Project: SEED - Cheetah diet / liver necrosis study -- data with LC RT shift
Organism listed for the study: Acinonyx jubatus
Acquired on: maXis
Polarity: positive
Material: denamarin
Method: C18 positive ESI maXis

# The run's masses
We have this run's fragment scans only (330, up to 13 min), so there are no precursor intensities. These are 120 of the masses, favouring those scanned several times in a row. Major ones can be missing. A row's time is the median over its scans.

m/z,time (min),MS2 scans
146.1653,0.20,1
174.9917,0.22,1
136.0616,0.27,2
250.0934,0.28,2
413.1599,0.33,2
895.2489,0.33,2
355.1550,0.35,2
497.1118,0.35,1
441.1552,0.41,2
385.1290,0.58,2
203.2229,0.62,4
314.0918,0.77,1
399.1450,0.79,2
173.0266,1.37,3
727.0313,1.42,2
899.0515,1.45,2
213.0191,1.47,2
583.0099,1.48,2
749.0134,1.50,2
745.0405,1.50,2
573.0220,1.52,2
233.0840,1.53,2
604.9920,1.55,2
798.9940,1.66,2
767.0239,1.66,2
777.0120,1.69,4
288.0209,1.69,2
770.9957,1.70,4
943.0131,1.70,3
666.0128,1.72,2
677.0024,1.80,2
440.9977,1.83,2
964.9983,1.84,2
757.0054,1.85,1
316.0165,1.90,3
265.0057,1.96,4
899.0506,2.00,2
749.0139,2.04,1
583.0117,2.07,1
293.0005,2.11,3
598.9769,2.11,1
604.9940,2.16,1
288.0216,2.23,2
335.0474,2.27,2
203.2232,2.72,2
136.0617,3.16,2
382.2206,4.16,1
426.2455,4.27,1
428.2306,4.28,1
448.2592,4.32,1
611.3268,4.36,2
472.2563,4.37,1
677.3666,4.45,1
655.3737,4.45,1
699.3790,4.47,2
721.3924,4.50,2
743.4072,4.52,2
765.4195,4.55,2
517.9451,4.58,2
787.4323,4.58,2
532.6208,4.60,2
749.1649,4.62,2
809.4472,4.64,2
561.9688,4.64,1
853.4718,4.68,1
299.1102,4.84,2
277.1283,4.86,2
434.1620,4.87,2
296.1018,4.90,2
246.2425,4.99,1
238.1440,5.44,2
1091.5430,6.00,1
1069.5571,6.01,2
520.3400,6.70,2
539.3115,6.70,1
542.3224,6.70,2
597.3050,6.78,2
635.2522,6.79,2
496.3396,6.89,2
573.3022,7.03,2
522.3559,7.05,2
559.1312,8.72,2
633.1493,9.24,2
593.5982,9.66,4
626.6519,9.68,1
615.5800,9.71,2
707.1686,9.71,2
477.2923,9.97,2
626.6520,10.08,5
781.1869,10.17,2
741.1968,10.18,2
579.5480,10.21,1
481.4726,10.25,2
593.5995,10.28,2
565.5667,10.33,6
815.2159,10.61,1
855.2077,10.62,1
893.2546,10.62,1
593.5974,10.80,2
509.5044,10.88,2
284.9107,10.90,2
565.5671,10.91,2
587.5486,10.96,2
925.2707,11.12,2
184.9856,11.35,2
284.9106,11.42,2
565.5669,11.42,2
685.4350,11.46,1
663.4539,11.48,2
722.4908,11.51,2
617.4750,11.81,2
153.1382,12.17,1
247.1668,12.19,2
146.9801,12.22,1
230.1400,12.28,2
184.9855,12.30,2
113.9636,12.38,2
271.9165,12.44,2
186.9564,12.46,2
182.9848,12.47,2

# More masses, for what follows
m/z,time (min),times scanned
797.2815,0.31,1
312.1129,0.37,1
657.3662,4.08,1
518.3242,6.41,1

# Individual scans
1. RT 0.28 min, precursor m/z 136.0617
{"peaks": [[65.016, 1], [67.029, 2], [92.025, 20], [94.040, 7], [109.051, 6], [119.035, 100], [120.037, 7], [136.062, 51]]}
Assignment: Putatively Adenine (C5H5N5, [M+H]+): c1nc2c(N)ncnc2[nH]1

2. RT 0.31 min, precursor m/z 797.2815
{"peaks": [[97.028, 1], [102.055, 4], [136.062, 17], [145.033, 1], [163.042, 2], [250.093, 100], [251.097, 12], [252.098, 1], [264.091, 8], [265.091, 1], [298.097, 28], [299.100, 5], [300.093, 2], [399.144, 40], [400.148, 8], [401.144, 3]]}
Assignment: [2M+H]+ of C15H22N6O5S, probably S-adenosyl-L-methionine, C[S+](CCC(N)C(=O)O)CC1OC(n2cnc3c(N)ncnc32)C(O)C1O. Estimated probability 0.77. Likely class: 5'-deoxyribonucleosides. This ion alone may not settle the call.

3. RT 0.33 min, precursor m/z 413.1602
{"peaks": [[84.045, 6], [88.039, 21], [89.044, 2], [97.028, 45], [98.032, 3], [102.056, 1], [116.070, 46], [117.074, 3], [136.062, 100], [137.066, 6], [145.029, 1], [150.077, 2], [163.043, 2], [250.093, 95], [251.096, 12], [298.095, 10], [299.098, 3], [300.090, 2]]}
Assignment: Peaks explained: 250.093 C10H12N5O3+, 136.062 C5H6N5+. Tentatively COC(=O)C(N)CC[S+](C)CC1OC(n2cnc3c(N)ncnc32)C(O)C1O (C16H25N6O5S, [M]+). Estimated probability 0.56.
Chance of each structure: COC(=O)C(N)CC[S+](C)CC1OC(n2cnc3c(N)ncnc32)C(O)C1O as [M]+, p=0.56; CC[S+](CCC(N)C(=O)[O-])CC1OC(n2cnc3c(N)ncnc32)C(O)C1O as [M+H]+, p=0.09; C[S+](CCC(C)(N)C(=O)[O-])CC1OC(n2cnc3c(N)ncnc32)C(O)C1O as [M+H]+, p=0.04; other, p=0.31

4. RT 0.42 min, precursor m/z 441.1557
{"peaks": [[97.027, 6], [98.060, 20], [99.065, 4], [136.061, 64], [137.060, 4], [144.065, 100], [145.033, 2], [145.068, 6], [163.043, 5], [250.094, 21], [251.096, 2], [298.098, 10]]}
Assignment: Tentatively CC(=O)NC(CC[S+](C)CC1OC(n2cnc3c(N)ncnc32)C(O)C1O)C(=O)O (C17H25N6O6S, [M]+). Estimated probability 0.68.
Chance of each structure for C17H25N6O6S [M]+: CC(=O)NC(CC[S+](C)CC1OC(n2cnc3c(N)ncnc32)C(O)C1O)C(=O)O, p=0.68; C[S+](CCCC(=O)NCC(=O)O)CC1OC(n2cnc3c(N)ncnc32)C(O)C1O (in silico), p=0.03; other, p=0.29

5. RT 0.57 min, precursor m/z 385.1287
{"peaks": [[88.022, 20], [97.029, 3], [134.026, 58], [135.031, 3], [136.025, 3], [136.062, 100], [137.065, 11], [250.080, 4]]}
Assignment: S-adenosylhomocysteine, C14H20N6O5S, [M+H]+, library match (level 2). SMILES Nc1ncnc2c1ncn2C1OC(CSCCC(N)C(=O)O)C(O)C1O

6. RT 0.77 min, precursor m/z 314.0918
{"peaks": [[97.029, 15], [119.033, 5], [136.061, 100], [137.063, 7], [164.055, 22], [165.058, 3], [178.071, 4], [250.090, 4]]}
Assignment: Putatively 5'-Deoxy-5'-(methylsulfinyl)adenosine (C11H15N5O4S, [M+H]+): CS(=O)CC1OC(n2cnc3c(N)ncnc32)C(O)C1O

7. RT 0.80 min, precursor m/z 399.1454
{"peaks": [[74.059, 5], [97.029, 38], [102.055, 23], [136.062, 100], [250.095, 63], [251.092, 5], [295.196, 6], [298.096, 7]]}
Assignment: Neutral formula C15H22N6O5S ([M+H]+); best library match S-adenosyl-L-methionine, SMILES NC(CC[S+](C)CC1OC(n2cnc3c(N)ncnc32)C(O)C1O)C(=O)[O-]. Isomers are not excluded.

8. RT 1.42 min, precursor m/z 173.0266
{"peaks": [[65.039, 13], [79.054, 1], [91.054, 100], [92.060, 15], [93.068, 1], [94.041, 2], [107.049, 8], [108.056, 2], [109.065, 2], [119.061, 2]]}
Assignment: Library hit: p-Toluenesulfonic acid; C7H8O3S; [M+H]+; c1cc(S(=O)(=O)O)ccc1C.

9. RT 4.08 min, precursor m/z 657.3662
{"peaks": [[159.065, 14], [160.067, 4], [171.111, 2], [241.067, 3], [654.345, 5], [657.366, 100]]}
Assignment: Tentatively HO-PEG14-OH, OCCOCCOCCOCCOCCOCCOCCOCCOCCOCCOCCOCCOCCOCCO (C28H58O15, [M+Na]+). This ion alone may not settle the call. Estimated probability 0.68.

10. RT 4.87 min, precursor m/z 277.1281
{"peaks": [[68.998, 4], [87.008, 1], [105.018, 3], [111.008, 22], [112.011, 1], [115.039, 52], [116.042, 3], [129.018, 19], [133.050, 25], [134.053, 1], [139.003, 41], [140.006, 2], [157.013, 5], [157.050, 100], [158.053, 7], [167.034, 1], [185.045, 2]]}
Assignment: [M+H]+ of Triethyl citrate (C12H20O7); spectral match. CCOC(=O)CC(O)(CC(=O)OCC)C(=O)OCC

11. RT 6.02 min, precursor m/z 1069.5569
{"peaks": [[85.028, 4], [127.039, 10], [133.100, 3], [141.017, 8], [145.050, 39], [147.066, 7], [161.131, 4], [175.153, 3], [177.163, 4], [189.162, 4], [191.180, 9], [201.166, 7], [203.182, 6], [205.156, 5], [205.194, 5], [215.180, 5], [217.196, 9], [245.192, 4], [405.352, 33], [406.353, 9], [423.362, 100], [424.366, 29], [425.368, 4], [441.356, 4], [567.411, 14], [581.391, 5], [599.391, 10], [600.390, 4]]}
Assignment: [M+H]+ of C54H84O21; probably Soyasaponin bg, CC1=C(O)C(=O)CC(OC2CC(C)(C)CC3C4=CCC5C6(C)CCC(OC7OC(C(=O)O)C(O)C(O)C7OC7OC(CO)C(O)C(O)C7OC7OC(C)C(O)C(O)C7O)C(C)(CO)C6CCC5(C)C4(C)CCC23C)O1 or a near isomer. Estimated probability 0.71.

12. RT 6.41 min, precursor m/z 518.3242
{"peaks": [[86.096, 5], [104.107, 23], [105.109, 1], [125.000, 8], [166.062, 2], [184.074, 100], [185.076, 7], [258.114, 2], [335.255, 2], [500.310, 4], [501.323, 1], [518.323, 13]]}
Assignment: Level 3: LPC 18:3 | C26H48NO7P | [M+H]+.

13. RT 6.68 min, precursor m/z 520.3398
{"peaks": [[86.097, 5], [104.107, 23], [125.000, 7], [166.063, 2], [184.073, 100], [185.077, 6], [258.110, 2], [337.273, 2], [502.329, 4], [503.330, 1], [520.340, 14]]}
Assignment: Level 3: LPC 18:2 | C26H50NO7P | [M+H]+.

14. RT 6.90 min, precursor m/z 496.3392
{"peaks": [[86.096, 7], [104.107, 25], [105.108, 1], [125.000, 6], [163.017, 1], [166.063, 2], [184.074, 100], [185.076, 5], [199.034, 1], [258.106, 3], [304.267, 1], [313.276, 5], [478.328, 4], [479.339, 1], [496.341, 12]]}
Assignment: Fragment formulas: 478.328 C24H49NO6P+, 184.074 C5H15NO4P+, 125.000 C2H6O4P+, 104.107 C5H14NO+, 86.096 C5H12N+. LPC 16:0, C24H50NO7P, [M+H]+; lysophosphatidylcholine by its class-specific fragments. Branching and the place of the chain on the backbone are not determined.

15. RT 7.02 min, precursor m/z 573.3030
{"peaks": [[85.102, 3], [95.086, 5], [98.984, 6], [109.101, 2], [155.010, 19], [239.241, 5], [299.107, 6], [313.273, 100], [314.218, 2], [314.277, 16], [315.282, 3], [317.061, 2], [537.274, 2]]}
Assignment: Likely the lipid LPI 16:0 (C25H49O12P, [M+H]+). Estimated probability 0.89.

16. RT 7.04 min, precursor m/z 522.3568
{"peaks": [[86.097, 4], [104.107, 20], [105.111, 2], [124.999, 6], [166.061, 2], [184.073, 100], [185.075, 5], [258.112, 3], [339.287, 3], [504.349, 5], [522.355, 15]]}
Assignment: Peaks explained: 184.073 C5H15NO4P+, 124.999 C2H6O4P+, 104.107 C5H14NO+, 86.097 C5H12N+. Lipid: LPC 18:1 (C26H52NO7P, [M+H]+).

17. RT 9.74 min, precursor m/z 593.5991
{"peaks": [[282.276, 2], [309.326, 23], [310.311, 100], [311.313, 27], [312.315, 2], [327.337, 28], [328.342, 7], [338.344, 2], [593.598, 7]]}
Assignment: Assigned product ions: 327.337 C20H43N2O+, 310.311 C20H40NO+, 309.326 C20H41N2+. [M+H]+ of C38H76N2O2; probably CCCCCCCCCCCCCCCCCC(=O)NCCNC(=O)CCCCCCCCCCCCCCCCC or a near isomer. Estimated probability 0.75. Likely class: Fatty Acyls.

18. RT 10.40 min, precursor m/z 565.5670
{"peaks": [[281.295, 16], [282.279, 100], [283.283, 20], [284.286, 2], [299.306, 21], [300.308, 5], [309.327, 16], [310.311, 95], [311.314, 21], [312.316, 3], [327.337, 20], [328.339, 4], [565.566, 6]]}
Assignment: Assigned product ions: 327.337 C20H43N2O+, 310.311 C20H40NO+, 299.306 C18H39N2O+, 282.279 C18H36NO+. [M+H]+ of C36H72N2O2; probably N-[2-(hexadecanoylamino)ethyl]octadecanamide, CCCCCCCCCCCCCCCCCC(=O)NCCNC(=O)CCCCCCCCCCCCCCC or a near isomer. Estimated probability 0.73. Likely class: Fatty Acyls.

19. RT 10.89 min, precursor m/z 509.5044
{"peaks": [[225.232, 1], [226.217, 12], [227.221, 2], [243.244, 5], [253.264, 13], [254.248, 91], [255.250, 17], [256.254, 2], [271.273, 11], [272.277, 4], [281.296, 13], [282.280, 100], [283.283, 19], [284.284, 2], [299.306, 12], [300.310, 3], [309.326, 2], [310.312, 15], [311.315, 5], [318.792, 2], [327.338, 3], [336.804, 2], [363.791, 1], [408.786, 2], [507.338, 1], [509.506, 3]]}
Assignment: Tentatively N-[2-(tetradecanoylamino)ethyl]hexadecanamide, CCCCCCCCCCCCCCCC(=O)NCCNC(=O)CCCCCCCCCCCCC or a related isomer (C32H64N2O2, [M+H]+). Estimated probability 0.50.

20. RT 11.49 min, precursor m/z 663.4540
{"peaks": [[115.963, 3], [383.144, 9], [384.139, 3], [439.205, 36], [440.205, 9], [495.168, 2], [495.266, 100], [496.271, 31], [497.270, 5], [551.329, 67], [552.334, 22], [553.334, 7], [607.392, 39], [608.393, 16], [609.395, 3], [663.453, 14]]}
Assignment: Fragments: 551.329 C34H48O4P+, 495.266 C30H40O4P+. [M+H]+ of Tris(2,4-di-tert-butylphenyl)phosphate (C42H63O4P); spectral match. CC(C)(C)c1ccc(OP(=O)(Oc2ccc(C(C)(C)C)cc2C(C)(C)C)Oc2ccc(C(C)(C)C)cc2C(C)(C)C)c(C(C)(C)C)c1

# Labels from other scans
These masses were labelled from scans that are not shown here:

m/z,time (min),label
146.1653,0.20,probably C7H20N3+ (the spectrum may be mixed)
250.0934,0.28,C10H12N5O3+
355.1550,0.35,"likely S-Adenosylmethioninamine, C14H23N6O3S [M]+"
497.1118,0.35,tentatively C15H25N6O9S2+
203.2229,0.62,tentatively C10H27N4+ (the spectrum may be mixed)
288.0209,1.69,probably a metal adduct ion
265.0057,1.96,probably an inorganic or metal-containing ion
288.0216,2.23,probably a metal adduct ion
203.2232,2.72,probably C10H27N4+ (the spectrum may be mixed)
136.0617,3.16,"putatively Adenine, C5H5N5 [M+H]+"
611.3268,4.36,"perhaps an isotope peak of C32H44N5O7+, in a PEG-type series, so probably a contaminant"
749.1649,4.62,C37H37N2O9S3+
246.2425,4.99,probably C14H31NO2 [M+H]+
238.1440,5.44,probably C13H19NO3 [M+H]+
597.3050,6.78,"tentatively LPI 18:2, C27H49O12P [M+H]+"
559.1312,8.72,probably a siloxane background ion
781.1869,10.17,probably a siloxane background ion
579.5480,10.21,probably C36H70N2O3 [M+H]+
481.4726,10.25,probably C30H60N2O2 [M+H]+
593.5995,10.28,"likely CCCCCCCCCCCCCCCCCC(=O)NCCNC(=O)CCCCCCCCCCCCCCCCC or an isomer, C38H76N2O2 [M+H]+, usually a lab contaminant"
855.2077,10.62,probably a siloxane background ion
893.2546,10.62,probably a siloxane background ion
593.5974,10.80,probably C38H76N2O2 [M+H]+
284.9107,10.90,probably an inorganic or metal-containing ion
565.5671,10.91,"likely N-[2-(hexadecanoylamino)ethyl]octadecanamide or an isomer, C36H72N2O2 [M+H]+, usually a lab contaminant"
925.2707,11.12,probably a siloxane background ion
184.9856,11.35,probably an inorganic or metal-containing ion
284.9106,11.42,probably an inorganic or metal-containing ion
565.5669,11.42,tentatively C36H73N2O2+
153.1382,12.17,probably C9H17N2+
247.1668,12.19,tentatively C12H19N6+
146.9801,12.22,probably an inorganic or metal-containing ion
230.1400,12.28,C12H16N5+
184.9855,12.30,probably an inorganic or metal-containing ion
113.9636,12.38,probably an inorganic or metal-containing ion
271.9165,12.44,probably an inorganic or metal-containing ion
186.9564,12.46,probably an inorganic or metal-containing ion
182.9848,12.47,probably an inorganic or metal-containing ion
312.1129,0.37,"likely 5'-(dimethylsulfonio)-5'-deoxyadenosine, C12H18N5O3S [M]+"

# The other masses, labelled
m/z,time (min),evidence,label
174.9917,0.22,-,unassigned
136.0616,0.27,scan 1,"putatively Adenine, C5H5N5 [M+H]+"
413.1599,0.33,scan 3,"tentatively COC(=O)C(N)CC[S+](C)CC1OC(n2cnc3c(N)ncnc32)C(O)C1O, C16H25N6O5S [M]+"
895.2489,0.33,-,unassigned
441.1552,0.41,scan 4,"tentatively CC(=O)NC(CC[S+](C)CC1OC(n2cnc3c(N)ncnc32)C(O)C1O)C(=O)O, C17H25N6O6S [M]+"
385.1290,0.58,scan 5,"putatively S-adenosylhomocysteine, C14H20N6O5S [M+H]+"
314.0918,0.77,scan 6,"putatively 5'-Deoxy-5'-(methylsulfinyl)adenosine, C11H15N5O4S [M+H]+"
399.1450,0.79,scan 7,"putatively S-adenosyl-L-methionine, C15H22N6O5S [M+H]+"
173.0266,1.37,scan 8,"putatively p-Toluenesulfonic acid, C7H8O3S [M+H]+, usually a lab contaminant"
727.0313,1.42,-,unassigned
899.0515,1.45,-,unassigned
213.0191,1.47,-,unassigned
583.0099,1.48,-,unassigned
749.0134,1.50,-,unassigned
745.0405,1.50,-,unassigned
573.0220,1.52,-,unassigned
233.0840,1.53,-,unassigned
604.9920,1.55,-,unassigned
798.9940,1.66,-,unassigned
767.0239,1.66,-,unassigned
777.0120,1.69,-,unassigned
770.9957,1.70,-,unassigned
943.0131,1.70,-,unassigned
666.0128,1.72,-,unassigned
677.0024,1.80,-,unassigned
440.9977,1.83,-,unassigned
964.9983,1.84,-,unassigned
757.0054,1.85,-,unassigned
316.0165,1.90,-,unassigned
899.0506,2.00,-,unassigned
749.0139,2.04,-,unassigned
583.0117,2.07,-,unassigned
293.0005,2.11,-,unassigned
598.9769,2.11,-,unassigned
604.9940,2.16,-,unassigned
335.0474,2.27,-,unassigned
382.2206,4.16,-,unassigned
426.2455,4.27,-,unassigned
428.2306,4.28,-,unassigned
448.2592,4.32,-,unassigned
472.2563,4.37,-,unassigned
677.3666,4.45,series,"likely a PEG-type polymer or detergent, one of a series with steps of C2H4O"
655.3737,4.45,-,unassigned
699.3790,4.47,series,"likely a PEG-type polymer or detergent, one of a series with steps of C2H4O"
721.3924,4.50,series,"likely a PEG-type polymer or detergent, one of a series with steps of C2H4O"
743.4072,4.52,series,"likely a PEG-type polymer or detergent, one of a series with steps of C2H4O"
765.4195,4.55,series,"likely a PEG-type polymer or detergent, one of a series with steps of C2H4O"
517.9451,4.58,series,"likely a PEG-type polymer or detergent, one of a series with steps of C2H4O"
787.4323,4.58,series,"likely a PEG-type polymer or detergent, one of a series with steps of C2H4O"
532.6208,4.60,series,"likely a PEG-type polymer or detergent, one of a series with steps of C2H4O"
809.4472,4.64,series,"likely a PEG-type polymer or detergent, one of a series with steps of C2H4O"
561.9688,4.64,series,"likely a PEG-type polymer or detergent, one of a series with steps of C2H4O"
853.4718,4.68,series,"likely a PEG-type polymer or detergent, one of a series with steps of C2H4O"
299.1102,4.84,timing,"probably [M+Na]+ of the molecule that gives 277.1283 (putatively Triethyl citrate), usually a lab contaminant"
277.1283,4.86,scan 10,"putatively Triethyl citrate, C12H20O7 [M+H]+, usually a lab contaminant"
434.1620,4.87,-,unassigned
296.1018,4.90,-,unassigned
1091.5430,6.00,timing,probably [M+Na]+ of the molecule that gives 1069.5571 (likely Soyasaponin bg or an isomer)
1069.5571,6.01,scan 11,"likely Soyasaponin bg or an isomer, C54H84O21 [M+H]+"
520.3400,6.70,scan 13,"LPC 18:2, C26H50NO7P [M+H]+"
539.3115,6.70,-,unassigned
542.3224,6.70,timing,probably [M+Na]+ of the molecule that gives 520.3400 (LPC 18:2)
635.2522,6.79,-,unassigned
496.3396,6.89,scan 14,"LPC 16:0, C24H50NO7P [M+H]+"
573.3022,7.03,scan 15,"likely LPI 16:0, C25H49O12P [M+H]+"
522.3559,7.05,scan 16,"LPC 18:1, C26H52NO7P [M+H]+"
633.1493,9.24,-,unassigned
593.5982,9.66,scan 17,"likely CCCCCCCCCCCCCCCCCC(=O)NCCNC(=O)CCCCCCCCCCCCCCCCC or an isomer, C38H76N2O2 [M+H]+, usually a lab contaminant"
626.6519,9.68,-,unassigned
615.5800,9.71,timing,"probably [M+Na]+ of the molecule that gives 593.5982 (C38H76N2O2), usually a lab contaminant"
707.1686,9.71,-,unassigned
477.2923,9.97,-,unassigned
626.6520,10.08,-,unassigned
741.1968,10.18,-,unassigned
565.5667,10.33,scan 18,"likely N-[2-(hexadecanoylamino)ethyl]octadecanamide or an isomer, C36H72N2O2 [M+H]+, usually a lab contaminant"
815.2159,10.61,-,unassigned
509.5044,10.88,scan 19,"tentatively N-[2-(tetradecanoylamino)ethyl]hexadecanamide or an isomer, C32H64N2O2 [M+H]+, usually a lab contaminant"
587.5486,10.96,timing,"probably [M+Na]+ of the molecule that gives 565.5671 (likely N-[2-(hexadecanoylamino)ethyl]octadecanamide or an isomer), usually a lab contaminant"
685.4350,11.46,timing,"probably [M+Na]+ of the molecule that gives 663.4539 (putatively Tris(2,4-di-tert-butylphenyl)phosphate), usually a lab contaminant"
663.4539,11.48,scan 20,"putatively Tris(2,4-di-tert-butylphenyl)phosphate, C42H63O4P [M+H]+, usually a lab contaminant"
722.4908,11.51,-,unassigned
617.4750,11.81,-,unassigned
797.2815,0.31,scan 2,"likely S-adenosyl-L-methionine, C15H22N6O5S [2M+H]+"
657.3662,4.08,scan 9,"tentatively HO-PEG14-OH, C28H58O15 [M+Na]+, usually a lab contaminant"
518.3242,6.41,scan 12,"LPC 18:3, C26H48NO7P [M+H]+"

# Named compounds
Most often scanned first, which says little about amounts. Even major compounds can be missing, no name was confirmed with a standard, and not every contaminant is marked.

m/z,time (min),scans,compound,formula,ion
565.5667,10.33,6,"likely N-[2-(hexadecanoylamino)ethyl]octadecanamide or an isomer, usually a lab contaminant",C36H72N2O2,[M+H]+
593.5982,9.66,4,"likely CCCCCCCCCCCCCCCCCC(=O)NCCNC(=O)CCCCCCCCCCCCCCCCC or an isomer, usually a lab contaminant",C38H76N2O2,[M+H]+
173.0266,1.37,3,"putatively p-Toluenesulfonic acid, usually a lab contaminant",C7H8O3S,[M+H]+
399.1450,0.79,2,putatively S-adenosyl-L-methionine,C15H22N6O5S,[M+H]+
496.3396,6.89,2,LPC 16:0,C24H50NO7P,[M+H]+
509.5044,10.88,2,"tentatively N-[2-(tetradecanoylamino)ethyl]hexadecanamide or an isomer, usually a lab contaminant",C32H64N2O2,[M+H]+
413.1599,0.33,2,tentatively COC(=O)C(N)CC[S+](C)CC1OC(n2cnc3c(N)ncnc32)C(O)C1O,C16H25N6O5S,[M]+
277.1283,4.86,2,"putatively Triethyl citrate, usually a lab contaminant",C12H20O7,[M+H]+
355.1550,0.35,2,likely S-Adenosylmethioninamine,C14H23N6O3S,[M]+
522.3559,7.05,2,LPC 18:1,C26H52NO7P,[M+H]+
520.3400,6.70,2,LPC 18:2,C26H50NO7P,[M+H]+
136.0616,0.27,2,putatively Adenine,C5H5N5,[M+H]+
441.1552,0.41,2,tentatively CC(=O)NC(CC[S+](C)CC1OC(n2cnc3c(N)ncnc32)C(O)C1O)C(=O)O,C17H25N6O6S,[M]+
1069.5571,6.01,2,likely Soyasaponin bg or an isomer,C54H84O21,[M+H]+
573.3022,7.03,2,likely LPI 16:0,C25H49O12P,[M+H]+
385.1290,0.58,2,putatively S-adenosylhomocysteine,C14H20N6O5S,[M+H]+
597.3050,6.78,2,tentatively LPI 18:2,C27H49O12P,[M+H]+
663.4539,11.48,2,"putatively Tris(2,4-di-tert-butylphenyl)phosphate, usually a lab contaminant",C42H63O4P,[M+H]+
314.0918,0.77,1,putatively 5'-Deoxy-5'-(methylsulfinyl)adenosine,C11H15N5O4S,[M+H]+
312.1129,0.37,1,likely 5'-(dimethylsulfonio)-5'-deoxyadenosine,C12H18N5O3S,[M]+
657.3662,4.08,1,"tentatively HO-PEG14-OH, usually a lab contaminant",C28H58O15,[M+Na]+
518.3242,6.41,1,LPC 18:3,C26H48NO7P,[M+H]+
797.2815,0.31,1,likely S-adenosyl-L-methionine,C15H22N6O5S,[2M+H]+